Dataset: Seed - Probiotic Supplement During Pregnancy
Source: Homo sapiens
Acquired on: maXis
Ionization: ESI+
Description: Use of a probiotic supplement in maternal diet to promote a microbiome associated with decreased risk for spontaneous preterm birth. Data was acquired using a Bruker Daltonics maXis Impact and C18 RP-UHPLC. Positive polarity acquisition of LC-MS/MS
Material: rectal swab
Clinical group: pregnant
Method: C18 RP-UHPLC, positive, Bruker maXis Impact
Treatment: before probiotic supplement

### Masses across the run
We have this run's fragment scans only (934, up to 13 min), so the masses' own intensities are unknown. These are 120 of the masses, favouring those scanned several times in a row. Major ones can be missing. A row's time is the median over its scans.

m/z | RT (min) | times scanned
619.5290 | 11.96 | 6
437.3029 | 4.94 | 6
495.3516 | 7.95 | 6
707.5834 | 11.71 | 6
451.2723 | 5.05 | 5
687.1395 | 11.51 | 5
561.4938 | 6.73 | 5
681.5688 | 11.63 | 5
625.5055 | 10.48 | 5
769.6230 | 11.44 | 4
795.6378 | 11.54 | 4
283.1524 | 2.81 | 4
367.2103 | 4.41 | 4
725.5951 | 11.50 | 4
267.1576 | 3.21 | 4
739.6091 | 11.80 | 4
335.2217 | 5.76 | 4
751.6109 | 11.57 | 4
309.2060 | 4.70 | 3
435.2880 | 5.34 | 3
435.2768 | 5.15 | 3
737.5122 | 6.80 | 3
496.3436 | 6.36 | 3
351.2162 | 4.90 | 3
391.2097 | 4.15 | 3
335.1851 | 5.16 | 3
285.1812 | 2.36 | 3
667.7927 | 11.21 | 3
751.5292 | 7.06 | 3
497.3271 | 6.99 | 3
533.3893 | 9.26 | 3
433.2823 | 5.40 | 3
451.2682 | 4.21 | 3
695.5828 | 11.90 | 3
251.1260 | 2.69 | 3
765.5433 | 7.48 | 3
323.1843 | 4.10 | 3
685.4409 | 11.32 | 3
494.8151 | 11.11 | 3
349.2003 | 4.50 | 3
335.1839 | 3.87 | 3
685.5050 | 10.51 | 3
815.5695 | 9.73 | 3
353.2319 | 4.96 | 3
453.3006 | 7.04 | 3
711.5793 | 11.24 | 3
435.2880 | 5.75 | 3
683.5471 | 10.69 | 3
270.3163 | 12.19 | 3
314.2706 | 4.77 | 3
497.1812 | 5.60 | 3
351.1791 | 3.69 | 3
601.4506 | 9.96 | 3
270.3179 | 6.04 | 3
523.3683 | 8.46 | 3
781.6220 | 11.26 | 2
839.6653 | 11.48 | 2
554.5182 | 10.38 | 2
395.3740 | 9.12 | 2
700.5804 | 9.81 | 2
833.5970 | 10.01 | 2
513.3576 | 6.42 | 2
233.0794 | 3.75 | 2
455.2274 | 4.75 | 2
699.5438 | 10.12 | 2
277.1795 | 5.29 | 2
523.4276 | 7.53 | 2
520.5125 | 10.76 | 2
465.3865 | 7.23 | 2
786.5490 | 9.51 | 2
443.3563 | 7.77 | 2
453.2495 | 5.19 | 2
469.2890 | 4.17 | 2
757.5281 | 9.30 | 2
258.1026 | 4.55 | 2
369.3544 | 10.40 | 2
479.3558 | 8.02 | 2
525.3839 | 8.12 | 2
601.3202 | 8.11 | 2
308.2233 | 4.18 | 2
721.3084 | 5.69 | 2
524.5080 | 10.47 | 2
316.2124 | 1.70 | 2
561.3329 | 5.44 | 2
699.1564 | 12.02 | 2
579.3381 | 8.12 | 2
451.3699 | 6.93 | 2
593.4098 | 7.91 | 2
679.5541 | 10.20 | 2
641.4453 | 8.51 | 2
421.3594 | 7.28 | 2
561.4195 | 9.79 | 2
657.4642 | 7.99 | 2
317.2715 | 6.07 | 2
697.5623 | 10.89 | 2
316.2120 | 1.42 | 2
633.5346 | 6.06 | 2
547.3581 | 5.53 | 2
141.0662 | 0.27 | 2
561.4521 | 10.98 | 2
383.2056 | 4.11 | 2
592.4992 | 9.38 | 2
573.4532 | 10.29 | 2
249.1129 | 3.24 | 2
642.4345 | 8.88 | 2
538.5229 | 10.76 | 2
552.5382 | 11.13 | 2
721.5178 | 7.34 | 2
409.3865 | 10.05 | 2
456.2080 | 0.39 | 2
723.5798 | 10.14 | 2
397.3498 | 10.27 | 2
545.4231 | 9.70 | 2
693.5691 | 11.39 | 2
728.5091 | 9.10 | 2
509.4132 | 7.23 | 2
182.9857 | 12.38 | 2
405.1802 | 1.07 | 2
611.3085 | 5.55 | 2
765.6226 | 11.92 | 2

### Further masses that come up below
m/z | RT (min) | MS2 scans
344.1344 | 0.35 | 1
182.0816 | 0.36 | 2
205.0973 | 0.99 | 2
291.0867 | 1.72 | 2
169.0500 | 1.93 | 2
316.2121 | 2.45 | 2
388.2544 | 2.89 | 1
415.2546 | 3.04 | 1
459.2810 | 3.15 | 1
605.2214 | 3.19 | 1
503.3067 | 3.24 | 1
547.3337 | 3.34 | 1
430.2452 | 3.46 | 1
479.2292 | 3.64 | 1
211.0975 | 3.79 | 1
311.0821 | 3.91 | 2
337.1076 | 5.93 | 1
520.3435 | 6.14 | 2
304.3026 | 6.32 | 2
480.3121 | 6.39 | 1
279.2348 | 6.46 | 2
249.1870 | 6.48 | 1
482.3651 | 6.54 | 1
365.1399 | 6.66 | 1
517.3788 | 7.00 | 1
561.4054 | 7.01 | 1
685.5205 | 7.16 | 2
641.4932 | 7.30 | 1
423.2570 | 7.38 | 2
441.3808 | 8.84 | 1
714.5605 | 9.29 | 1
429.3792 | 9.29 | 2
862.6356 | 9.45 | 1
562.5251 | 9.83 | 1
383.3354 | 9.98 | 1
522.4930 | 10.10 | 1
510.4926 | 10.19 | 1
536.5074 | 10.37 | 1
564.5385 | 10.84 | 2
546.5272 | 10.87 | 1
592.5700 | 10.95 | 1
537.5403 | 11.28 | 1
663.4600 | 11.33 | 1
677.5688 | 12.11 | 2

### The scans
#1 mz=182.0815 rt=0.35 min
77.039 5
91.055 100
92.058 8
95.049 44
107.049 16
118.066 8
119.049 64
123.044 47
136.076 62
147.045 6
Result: Neutral formula C9H11NO3 ([M+H]+); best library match Tyrosine, SMILES NC(Cc1ccc(O)cc1)C(=O)O. Isomers are not excluded. (Organic acids and derivatives / Carboxylic acids and derivatives)

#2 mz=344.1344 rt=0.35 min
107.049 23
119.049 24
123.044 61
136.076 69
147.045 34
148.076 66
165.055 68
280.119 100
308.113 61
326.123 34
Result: Losses from the precursor: H2O to 326.123, 2 H2O to 308.113, CH2O2 + H2O to 280.119. Fragments: 280.119 C14H18NO5+, 165.055 C9H9O3+, 136.076 C8H10NO+. Likely N-Fructosyl tyrosine, O=C(O)C(Cc1ccc(O)cc1)NCC1(O)OC(CO)C(O)C1O or a close isomer (C15H21NO8, [M+H]+). Estimated probability 0.81. Class: Carboxylic acids and derivatives.
Chance of each structure for C15H21NO8 [M+H]+: N-(1-deoxy-fructopyranos-1-yl)-tyrosine betaine, O=C(O)C(Cc1ccc(O)cc1)NCC1(O)OCC(O)C(O)C1O 16% | N-Fructosyl tyrosine, O=C(O)C(Cc1ccc(O)cc1)NCC1(O)OC(CO)C(O)C1O 16% | O=C(O)C(Cc1ccc(O)cc1)NCC(=O)C(O)C(O)C(O)CO 4% | none of these 64%

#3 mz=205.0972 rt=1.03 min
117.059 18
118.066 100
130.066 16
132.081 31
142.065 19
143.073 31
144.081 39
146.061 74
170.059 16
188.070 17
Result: Fragment formulas: 146.061 C9H8NO+, 118.066 C8H8N+. Tryptophan, C11H12N2O2, [M+H]+, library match (level 2). SMILES OC(=O)C(N)Cc1c[nH]c2ccccc12. Compound class: Organoheterocyclic compounds > Indoles and derivatives.

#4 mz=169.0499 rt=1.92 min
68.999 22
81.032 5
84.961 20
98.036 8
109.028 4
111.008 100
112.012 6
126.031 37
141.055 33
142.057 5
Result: Losses from the precursor: CO to 141.055. Tentatively 2,6-Dimethoxyquinone, COC1=CC(=O)C=C(OC)C1=O (C8H8O4, [M+H]+). Estimated probability 0.60. Class: Organooxygen compounds.
Chance of each structure for C8H8O4 [M+H]+: 2,6-Dimethoxyquinone, COC1=CC(=O)C=C(OC)C1=O 60% | 2,5-Dimethoxy-1,4-benzoquinone, COC1=CC(=O)C(OC)=CC1=O 14% | 4,5-dimethoxycyclohexa-3,5-diene-1,2-dione, COC1=CC(=O)C(=O)C=C1OC 5% | 3,5-dimethoxycyclohexa-3,5-diene-1,2-dione, COC1=CC(=O)C(=O)C(OC)=C1 4% | none of these 17%

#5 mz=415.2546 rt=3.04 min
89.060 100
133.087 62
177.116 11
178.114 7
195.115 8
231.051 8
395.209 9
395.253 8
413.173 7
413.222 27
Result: Assigned product ions: 133.087 C6H13O3+, 89.060 C4H9O2+. [M+H]+ of C18H38O10, probably Nonaethylene glycol, OCCOCCOCCOCCOCCOCCOCCOCCOCCO. Estimated probability 0.82. Class: Organooxygen compounds.
Chance of each structure for C18H38O10 [M+H]+: Nonaethylene glycol, OCCOCCOCCOCCOCCOCCOCCOCCOCCO 82% | none of these 18%

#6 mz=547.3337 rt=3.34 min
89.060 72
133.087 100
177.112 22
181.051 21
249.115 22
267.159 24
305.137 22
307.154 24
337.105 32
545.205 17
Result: Peaks explained: 267.159 C15H23O4+, 177.112 C8H17O4+, 133.087 C6H13O3+, 89.060 C4H9O2+. [M+H]+ of C24H50O13, probably dodecaethylene glycol, OCCOCCOCCOCCOCCOCCOCCOCCOCCOCCOCCOCCO. Estimated probability 0.72. Class: Organooxygen compounds.
Chance of each structure for C24H50O13 [M+H]+: dodecaethylene glycol, OCCOCCOCCOCCOCCOCCOCCOCCOCCOCCOCCOCCO 72% | none of these 28%

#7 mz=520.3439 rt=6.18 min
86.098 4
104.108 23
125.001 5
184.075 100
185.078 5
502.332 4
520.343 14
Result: Fragments: 184.075 C5H15NO4P+, 125.001 C2H6O4P+, 104.108 C5H14NO+, 86.098 C5H12N+. Fragments are those of a lysophosphatidylcholine. Mass fits LPC 18:2, C26H50NO7P, as [M+H]+. Double-bond position and branching are not determined.

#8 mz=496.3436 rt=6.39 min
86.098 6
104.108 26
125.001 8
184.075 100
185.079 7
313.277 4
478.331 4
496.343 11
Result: Fragments are those of a lysophosphatidylcholine. Mass fits LPC 16:0, C24H50NO7P, as [M+H]+. Branching and the place of the chain on the backbone are not determined.

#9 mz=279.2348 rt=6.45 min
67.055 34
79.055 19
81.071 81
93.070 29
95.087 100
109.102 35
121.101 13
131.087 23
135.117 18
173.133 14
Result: Fragment formulas: 109.102 C8H13+, 95.087 C7H11+, 81.071 C6H9+, 67.055 C5H7+. Probably FA 18:3, C18H30O2, as [M+H]+. Estimated probability 0.81.

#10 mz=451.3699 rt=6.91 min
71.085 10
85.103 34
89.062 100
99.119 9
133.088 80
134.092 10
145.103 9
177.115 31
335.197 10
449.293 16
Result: Assigned product ions: 145.103 C11H13+, 99.119 C7H15+, 85.103 C6H13+, 71.085 C5H11+. [M+H]+ of C24H50O7; a weak lead is Hexaethylene glycol monododecyl ether, CCCCCCCCCCCCOCCOCCOCCOCCOCCOCCO or something close to it. Estimated probability 0.53. Class: Organooxygen compounds.

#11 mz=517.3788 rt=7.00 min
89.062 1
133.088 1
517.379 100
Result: [M+Na]+ of C26H54O8; a weak lead is Dodecylheptaglycol, CCCCCCCCCCCCOCCOCCOCCOCCOCCOCCOCCO or something close to it. This scan alone may not settle the call. Estimated probability 0.57.

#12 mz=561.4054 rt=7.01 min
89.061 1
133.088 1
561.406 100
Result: Likely Octaethylene glycol monododecyl ether, CCCCCCCCCCCCOCCOCCOCCOCCOCCOCCOCCOCCO or a close isomer (C28H58O9, [M+Na]+). This scan alone may not settle the call. Estimated probability 0.71.

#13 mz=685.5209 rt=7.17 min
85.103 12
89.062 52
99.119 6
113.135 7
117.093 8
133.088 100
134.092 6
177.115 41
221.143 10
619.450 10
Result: [M+H]+ of C35H72O12; a weak lead is CCCCCCCCCCCCCOCCOCCOCCOCCOCCOCCOCCOCCOCCOCCOCCO or something close to it. Estimated probability 0.50. Class: Organooxygen compounds.
Chance of each structure for C35H72O12 [M+H]+: CCCCCCCCCCCCCOCCOCCOCCOCCOCCOCCOCCOCCOCCOCCOCCO 42% | CC(C)CCCCCCCCCCOCCOCCOCCOCCOCCOCCOCCOCCOCCOCCOCCO 5% | none of these 53%

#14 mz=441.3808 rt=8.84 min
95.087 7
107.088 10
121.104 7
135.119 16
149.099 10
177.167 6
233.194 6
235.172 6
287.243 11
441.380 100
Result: [M+H]+ of C30H48O2, probably 11-oxo-alpha-amyrin, CC1CCC2(C)CCC3(C)C(=CC(=O)C4C5(C)CCC(O)C(C)(C)C5CCC43C)C2C1C. Estimated probability 0.70. Class: Prenol lipids.
Chance of each structure for C30H48O2 [M+H]+: 11-oxo-alpha-amyrin, CC1CCC2(C)CCC3(C)C(=CC(=O)C4C5(C)CCC(O)C(C)(C)C5CCC43C)C2C1C 70% | 11-oxo-beta-amyrin, CC1(C)CCC2(C)CCC3(C)C(=CC(=O)C4C5(C)CCC(O)C(C)(C)C5CCC43C)C2C1 16% | none of these 14%

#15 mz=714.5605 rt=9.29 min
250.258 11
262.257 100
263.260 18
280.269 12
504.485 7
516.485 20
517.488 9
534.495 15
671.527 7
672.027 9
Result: Losses from the precursor: C6H12O6 to 534.495. Peaks explained: 534.495 C34H64NO3+, 516.485 C34H62NO2+, 504.485 C33H62NO2+, 280.269 C18H34NO+, 262.257 C18H32N+. A weak lead: HexCer 34:2;O3, C40H75NO9, [M+H]+. Estimated probability 0.52.

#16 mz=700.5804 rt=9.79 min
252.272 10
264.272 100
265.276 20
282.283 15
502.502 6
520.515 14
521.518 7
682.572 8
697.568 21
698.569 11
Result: Peaks explained: 520.515 C34H66NO2+, 282.283 C18H36NO+, 264.272 C18H34N+. The fragments point to hexosylceramide: HexCer 18:1;O2/16:0, C40H77NO8, [M+H]+.

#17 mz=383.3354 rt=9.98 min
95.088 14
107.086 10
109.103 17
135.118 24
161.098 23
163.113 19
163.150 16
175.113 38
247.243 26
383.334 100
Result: Tentatively CC(C)CCCC(C)C1CCC2C3=CC=C4CC(=O)CCC4(C)C3CCC21C (C27H42O, [M+H]+). Estimated probability 0.64. Class: Steroids and steroid derivatives.
Chance of each structure for C27H42O [M+H]+: CC(C)CCCC(C)C1CCC2C3=CC=C4CC(=O)CCC4(C)C3CCC21C 64% | 3,5-cholestadien-7-one, CC(C)CCCC(C)C1CCC2C3C(=O)C=C4C=CCCC4(C)C3CCC12C 10% | none of these 26%

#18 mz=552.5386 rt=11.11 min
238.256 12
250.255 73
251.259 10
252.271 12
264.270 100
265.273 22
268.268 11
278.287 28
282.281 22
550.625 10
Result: ceramide; Cer 35:1;O2; C35H69NO3; [M+H]+. Sum composition; the individual chains are not resolved.

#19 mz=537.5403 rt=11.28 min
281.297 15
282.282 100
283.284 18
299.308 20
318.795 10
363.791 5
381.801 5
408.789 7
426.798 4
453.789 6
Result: [M+H]+ of C34H68N2O2; a weak lead is N-[2-(hexadecanoylamino)ethyl]hexadecanamide, CCCCCCCCCCCCCCCC(=O)NCCNC(=O)CCCCCCCCCCCCCCC or something close to it. Estimated probability 0.66. Class: Fatty Acyls.

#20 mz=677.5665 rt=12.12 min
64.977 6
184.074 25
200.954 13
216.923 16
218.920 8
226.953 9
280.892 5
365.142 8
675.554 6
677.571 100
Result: Fragments are those of a sphingomyelin. Mass fits SM 32:0;O2, C37H77N2O6P, as [M+H]+.

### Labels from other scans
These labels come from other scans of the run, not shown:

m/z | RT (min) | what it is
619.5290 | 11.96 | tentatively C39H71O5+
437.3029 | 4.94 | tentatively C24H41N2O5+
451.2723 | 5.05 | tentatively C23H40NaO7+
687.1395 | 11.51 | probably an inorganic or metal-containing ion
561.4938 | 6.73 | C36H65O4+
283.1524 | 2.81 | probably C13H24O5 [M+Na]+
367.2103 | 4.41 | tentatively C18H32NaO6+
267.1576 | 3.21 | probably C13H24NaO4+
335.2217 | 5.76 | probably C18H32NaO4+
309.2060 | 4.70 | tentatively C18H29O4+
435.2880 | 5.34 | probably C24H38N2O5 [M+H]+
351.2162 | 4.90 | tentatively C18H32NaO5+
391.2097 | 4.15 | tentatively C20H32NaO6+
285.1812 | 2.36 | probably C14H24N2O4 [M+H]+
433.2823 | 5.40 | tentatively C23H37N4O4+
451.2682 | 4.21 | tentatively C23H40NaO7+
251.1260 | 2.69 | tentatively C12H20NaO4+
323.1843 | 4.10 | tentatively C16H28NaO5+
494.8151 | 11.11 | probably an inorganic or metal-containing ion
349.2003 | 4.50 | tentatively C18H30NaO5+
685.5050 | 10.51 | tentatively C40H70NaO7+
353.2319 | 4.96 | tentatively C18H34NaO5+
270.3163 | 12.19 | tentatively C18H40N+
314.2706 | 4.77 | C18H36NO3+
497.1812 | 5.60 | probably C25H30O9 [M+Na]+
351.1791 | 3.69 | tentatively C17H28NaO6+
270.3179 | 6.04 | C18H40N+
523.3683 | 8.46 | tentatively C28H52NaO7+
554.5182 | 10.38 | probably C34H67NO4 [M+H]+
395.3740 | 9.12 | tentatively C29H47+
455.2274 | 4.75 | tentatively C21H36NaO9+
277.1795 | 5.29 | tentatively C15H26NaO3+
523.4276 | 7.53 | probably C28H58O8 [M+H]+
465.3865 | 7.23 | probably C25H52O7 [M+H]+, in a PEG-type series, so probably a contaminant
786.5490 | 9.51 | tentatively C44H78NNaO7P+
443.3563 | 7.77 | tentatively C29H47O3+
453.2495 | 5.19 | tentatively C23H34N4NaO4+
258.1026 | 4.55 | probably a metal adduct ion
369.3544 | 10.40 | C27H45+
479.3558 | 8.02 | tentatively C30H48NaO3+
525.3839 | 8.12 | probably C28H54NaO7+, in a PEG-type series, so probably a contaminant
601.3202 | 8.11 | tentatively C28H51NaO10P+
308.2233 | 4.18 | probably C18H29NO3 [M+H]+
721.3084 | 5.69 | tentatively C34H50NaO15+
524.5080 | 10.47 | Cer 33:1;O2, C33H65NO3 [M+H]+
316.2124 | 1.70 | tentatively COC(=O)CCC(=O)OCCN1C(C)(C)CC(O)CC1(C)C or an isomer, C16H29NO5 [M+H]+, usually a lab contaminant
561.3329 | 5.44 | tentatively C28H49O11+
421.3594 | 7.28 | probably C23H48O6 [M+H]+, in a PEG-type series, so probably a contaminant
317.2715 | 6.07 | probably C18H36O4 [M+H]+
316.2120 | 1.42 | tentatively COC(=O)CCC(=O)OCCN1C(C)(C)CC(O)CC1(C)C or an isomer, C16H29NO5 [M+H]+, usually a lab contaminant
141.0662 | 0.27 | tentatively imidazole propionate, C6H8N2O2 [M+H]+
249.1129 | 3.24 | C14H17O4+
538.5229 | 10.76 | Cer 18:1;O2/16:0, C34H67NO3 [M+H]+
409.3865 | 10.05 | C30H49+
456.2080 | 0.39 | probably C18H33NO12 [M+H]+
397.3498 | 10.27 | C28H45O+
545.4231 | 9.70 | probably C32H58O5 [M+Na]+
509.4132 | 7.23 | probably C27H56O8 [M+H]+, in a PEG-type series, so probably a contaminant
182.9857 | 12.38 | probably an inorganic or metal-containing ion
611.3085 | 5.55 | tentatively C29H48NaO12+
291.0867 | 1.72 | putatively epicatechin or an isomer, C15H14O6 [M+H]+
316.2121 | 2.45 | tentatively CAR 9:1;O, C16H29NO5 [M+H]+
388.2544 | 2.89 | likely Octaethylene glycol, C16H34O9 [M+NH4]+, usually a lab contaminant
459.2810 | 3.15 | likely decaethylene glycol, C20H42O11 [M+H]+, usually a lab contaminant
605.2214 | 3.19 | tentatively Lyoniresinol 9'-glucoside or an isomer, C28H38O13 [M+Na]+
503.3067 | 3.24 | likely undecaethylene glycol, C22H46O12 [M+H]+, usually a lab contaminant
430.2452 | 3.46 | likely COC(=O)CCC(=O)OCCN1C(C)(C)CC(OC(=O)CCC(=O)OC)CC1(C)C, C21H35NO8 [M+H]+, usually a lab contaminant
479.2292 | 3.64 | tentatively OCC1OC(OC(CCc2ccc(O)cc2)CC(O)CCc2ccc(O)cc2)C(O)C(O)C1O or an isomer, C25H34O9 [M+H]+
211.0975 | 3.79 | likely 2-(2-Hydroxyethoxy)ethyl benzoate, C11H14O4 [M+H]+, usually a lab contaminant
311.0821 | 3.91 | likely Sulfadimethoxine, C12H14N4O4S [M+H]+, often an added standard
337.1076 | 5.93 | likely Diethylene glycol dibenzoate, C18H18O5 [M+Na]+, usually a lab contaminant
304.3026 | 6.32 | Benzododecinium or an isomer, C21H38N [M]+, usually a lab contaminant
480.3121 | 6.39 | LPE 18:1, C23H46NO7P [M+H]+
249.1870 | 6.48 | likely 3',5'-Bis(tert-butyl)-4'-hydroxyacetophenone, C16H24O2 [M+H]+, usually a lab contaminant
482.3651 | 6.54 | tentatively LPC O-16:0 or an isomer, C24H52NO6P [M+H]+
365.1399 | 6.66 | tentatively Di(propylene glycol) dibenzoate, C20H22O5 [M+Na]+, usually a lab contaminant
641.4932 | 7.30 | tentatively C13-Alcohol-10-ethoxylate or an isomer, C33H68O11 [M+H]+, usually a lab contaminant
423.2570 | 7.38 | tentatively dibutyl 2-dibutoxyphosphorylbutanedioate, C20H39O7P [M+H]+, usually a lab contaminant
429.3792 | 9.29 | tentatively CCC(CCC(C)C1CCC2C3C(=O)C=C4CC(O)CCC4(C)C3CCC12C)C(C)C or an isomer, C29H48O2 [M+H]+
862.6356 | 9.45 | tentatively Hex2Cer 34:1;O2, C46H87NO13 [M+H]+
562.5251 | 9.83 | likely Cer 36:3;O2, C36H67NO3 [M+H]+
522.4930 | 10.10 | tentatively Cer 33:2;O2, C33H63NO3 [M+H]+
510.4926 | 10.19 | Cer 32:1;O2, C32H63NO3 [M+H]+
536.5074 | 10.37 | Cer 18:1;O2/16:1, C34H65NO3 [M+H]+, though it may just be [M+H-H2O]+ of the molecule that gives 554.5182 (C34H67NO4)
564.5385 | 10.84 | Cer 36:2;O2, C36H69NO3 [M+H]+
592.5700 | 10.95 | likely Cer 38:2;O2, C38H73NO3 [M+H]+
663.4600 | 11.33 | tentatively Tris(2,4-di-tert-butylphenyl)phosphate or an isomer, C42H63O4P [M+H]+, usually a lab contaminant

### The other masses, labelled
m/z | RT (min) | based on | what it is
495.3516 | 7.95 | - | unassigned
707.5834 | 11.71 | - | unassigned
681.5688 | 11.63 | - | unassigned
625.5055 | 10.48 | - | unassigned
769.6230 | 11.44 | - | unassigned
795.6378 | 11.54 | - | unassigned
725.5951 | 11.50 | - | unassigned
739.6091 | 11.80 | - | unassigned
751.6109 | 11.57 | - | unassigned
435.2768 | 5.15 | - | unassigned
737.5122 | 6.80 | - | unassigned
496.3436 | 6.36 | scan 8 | LPC 16:0, C24H50NO7P [M+H]+
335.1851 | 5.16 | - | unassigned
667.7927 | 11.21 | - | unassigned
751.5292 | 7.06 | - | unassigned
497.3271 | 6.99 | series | probably an ethoxylated polymer, in a series 44.026 Da apart in neutral mass
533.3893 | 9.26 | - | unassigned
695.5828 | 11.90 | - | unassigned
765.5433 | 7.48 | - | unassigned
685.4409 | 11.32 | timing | probably [M+Na]+ of the molecule that gives 663.4600 (tentatively Tris(2,4-di-tert-butylphenyl)phosphate or an isomer), usually a lab contaminant
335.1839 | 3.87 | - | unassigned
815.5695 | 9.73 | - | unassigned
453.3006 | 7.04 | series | probably an ethoxylated polymer, in a series 44.026 Da apart in neutral mass
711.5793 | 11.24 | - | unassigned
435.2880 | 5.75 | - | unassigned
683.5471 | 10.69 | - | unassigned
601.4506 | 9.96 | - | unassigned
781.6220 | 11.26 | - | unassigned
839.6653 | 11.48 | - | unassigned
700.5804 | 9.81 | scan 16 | HexCer 18:1;O2/16:0, C40H77NO8 [M+H]+
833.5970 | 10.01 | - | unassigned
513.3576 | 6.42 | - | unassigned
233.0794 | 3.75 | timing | probably [M+Na]+ of the molecule that gives 211.0975 (likely 2-(2-Hydroxyethoxy)ethyl benzoate), usually a lab contaminant
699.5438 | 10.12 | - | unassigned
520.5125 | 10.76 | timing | probably [M+H-H2O]+ of the molecule that gives 538.5229 (Cer 18:1;O2/16:0)
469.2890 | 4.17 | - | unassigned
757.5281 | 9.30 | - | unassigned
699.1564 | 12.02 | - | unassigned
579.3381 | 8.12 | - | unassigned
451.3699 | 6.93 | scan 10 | tentatively Hexaethylene glycol monododecyl ether or an isomer, C24H50O7 [M+H]+, usually a lab contaminant
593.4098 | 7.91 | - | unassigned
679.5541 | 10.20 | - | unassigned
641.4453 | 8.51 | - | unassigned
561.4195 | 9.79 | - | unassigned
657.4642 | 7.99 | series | probably an ethoxylated polymer, in a series 44.026 Da apart in neutral mass
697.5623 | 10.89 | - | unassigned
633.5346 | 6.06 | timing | probably [2M+H]+ of the molecule that gives 317.2715 (C18H36O4)
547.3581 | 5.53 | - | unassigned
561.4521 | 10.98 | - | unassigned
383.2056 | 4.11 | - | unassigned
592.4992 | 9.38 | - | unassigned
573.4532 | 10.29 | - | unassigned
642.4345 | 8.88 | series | probably an ethoxylated polymer, in a series 44.026 Da apart in neutral mass
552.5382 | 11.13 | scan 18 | Cer 35:1;O2, C35H69NO3 [M+H]+
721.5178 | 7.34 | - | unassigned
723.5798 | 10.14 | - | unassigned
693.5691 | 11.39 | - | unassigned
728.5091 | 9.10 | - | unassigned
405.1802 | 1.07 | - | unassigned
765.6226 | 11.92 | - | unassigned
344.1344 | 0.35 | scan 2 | likely N-Fructosyl tyrosine or an isomer, C15H21NO8 [M+H]+
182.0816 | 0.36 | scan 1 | putatively Tyrosine, C9H11NO3 [M+H]+
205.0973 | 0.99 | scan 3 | putatively Tryptophan, C11H12N2O2 [M+H]+
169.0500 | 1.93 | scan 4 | tentatively 2,6-Dimethoxyquinone, C8H8O4 [M+H]+
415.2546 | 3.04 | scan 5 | likely Nonaethylene glycol, C18H38O10 [M+H]+, usually a lab contaminant
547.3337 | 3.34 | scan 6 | likely dodecaethylene glycol, C24H50O13 [M+H]+, usually a lab contaminant
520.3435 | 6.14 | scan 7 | LPC 18:2, C26H50NO7P [M+H]+
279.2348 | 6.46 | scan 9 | likely FA 18:3, C18H30O2 [M+H]+
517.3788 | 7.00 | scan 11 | tentatively Dodecylheptaglycol or an isomer, C26H54O8 [M+Na]+, usually a lab contaminant
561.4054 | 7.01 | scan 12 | likely Octaethylene glycol monododecyl ether or an isomer, C28H58O9 [M+Na]+, usually a lab contaminant
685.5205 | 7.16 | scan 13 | tentatively CCCCCCCCCCCCCOCCOCCOCCOCCOCCOCCOCCOCCOCCOCCOCCO or an isomer, C35H72O12 [M+H]+, usually a lab contaminant
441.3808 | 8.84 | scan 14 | likely 11-oxo-alpha-amyrin, C30H48O2 [M+H]+
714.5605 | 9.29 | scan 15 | tentatively HexCer 34:2;O3, C40H75NO9 [M+H]+
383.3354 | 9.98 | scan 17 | tentatively CC(C)CCCC(C)C1CCC2C3=CC=C4CC(=O)CCC4(C)C3CCC21C, C27H42O [M+H]+
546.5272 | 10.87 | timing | probably [M+H-H2O]+ of the molecule that gives 564.5385 (Cer 36:2;O2)
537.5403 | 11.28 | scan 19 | tentatively N-[2-(hexadecanoylamino)ethyl]hexadecanamide or an isomer, C34H68N2O2 [M+H]+, usually a lab contaminant
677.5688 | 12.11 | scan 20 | SM 32:0;O2, C37H77N2O6P [M+H]+

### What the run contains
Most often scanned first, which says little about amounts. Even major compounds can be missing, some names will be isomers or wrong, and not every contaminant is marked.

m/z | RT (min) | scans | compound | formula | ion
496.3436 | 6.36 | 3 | LPC 16:0 | C24H50NO7P | [M+H]+
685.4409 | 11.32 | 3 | tentatively Tris(2,4-di-tert-butylphenyl)phosphate or an isomer, usually a lab contaminant | C42H63O4P | probably [M+Na]+
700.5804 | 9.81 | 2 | HexCer 18:1;O2/16:0 | C40H77NO8 | [M+H]+
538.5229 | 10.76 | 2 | Cer 18:1;O2/16:0 | C34H67NO3 | [M+H]+
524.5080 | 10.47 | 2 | Cer 33:1;O2 | C33H65NO3 | [M+H]+
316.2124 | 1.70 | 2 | tentatively COC(=O)CCC(=O)OCCN1C(C)(C)CC(O)CC1(C)C or an isomer, usually a lab contaminant | C16H29NO5 | [M+H]+
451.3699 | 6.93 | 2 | tentatively Hexaethylene glycol monododecyl ether or an isomer, usually a lab contaminant | C24H50O7 | [M+H]+
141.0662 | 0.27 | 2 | tentatively imidazole propionate | C6H8N2O2 | [M+H]+
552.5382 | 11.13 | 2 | Cer 35:1;O2 | C35H69NO3 | [M+H]+
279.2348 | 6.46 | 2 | likely FA 18:3 | C18H30O2 | [M+H]+
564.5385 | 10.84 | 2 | Cer 36:2;O2 | C36H69NO3 | [M+H]+
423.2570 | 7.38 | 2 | tentatively dibutyl 2-dibutoxyphosphorylbutanedioate, usually a lab contaminant | C20H39O7P | [M+H]+
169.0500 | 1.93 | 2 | tentatively 2,6-Dimethoxyquinone | C8H8O4 | [M+H]+
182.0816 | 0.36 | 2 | putatively Tyrosine | C9H11NO3 | [M+H]+
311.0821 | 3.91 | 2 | likely Sulfadimethoxine, often an added standard | C12H14N4O4S | [M+H]+
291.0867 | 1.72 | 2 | putatively epicatechin or an isomer | C15H14O6 | [M+H]+
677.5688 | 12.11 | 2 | SM 32:0;O2 | C37H77N2O6P | [M+H]+
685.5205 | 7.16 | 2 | tentatively CCCCCCCCCCCCCOCCOCCOCCOCCOCCOCCOCCOCCOCCOCCOCCO or an isomer, usually a lab contaminant | C35H72O12 | [M+H]+
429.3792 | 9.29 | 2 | tentatively CCC(CCC(C)C1CCC2C3C(=O)C=C4CC(O)CCC4(C)C3CCC12C)C(C)C or an isomer | C29H48O2 | [M+H]+
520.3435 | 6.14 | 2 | LPC 18:2 | C26H50NO7P | [M+H]+
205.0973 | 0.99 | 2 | putatively Tryptophan | C11H12N2O2 | [M+H]+
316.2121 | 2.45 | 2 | tentatively CAR 9:1;O | C16H29NO5 | [M+H]+
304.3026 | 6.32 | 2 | Benzododecinium or an isomer, usually a lab contaminant | C21H38N | [M]+
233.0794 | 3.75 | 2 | likely 2-(2-Hydroxyethoxy)ethyl benzoate, usually a lab contaminant | C11H14O4 | probably [M+Na]+
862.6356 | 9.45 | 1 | tentatively Hex2Cer 34:1;O2 | C46H87NO13 | [M+H]+
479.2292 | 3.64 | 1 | tentatively OCC1OC(OC(CCc2ccc(O)cc2)CC(O)CCc2ccc(O)cc2)C(O)C(O)C1O or an isomer | C25H34O9 | [M+H]+
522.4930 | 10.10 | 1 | tentatively Cer 33:2;O2 | C33H63NO3 | [M+H]+
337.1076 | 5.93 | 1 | likely Diethylene glycol dibenzoate, usually a lab contaminant | C18H18O5 | [M+Na]+
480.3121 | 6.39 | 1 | LPE 18:1 | C23H46NO7P | [M+H]+
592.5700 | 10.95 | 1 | likely Cer 38:2;O2 | C38H73NO3 | [M+H]+
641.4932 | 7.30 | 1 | tentatively C13-Alcohol-10-ethoxylate or an isomer, usually a lab contaminant | C33H68O11 | [M+H]+
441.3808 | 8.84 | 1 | likely 11-oxo-alpha-amyrin | C30H48O2 | [M+H]+
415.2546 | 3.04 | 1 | likely Nonaethylene glycol, usually a lab contaminant | C18H38O10 | [M+H]+
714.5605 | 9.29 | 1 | tentatively HexCer 34:2;O3 | C40H75NO9 | [M+H]+
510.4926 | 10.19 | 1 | Cer 32:1;O2 | C32H63NO3 | [M+H]+
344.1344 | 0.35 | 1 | likely N-Fructosyl tyrosine or an isomer | C15H21NO8 | [M+H]+
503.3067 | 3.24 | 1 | likely undecaethylene glycol, usually a lab contaminant | C22H46O12 | [M+H]+
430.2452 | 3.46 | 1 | likely COC(=O)CCC(=O)OCCN1C(C)(C)CC(OC(=O)CCC(=O)OC)CC1(C)C, usually a lab contaminant | C21H35NO8 | [M+H]+
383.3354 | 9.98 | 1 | tentatively CC(C)CCCC(C)C1CCC2C3=CC=C4CC(=O)CCC4(C)C3CCC21C | C27H42O | [M+H]+
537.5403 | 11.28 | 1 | tentatively N-[2-(hexadecanoylamino)ethyl]hexadecanamide or an isomer, usually a lab contaminant | C34H68N2O2 | [M+H]+
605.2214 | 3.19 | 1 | tentatively Lyoniresinol 9'-glucoside or an isomer | C28H38O13 | [M+Na]+
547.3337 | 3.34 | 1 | likely dodecaethylene glycol, usually a lab contaminant | C24H50O13 | [M+H]+
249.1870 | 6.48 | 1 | likely 3',5'-Bis(tert-butyl)-4'-hydroxyacetophenone, usually a lab contaminant | C16H24O2 | [M+H]+
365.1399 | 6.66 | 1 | tentatively Di(propylene glycol) dibenzoate, usually a lab contaminant | C20H22O5 | [M+Na]+
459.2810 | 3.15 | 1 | likely decaethylene glycol, usually a lab contaminant | C20H42O11 | [M+H]+
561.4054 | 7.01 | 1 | likely Octaethylene glycol monododecyl ether or an isomer, usually a lab contaminant | C28H58O9 | [M+Na]+
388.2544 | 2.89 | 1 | likely Octaethylene glycol, usually a lab contaminant | C16H34O9 | [M+NH4]+
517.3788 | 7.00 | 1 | tentatively Dodecylheptaglycol or an isomer, usually a lab contaminant | C26H54O8 | [M+Na]+
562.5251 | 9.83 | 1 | likely Cer 36:3;O2 | C36H67NO3 | [M+H]+
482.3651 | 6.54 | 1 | tentatively LPC O-16:0 or an isomer | C24H52NO6P | [M+H]+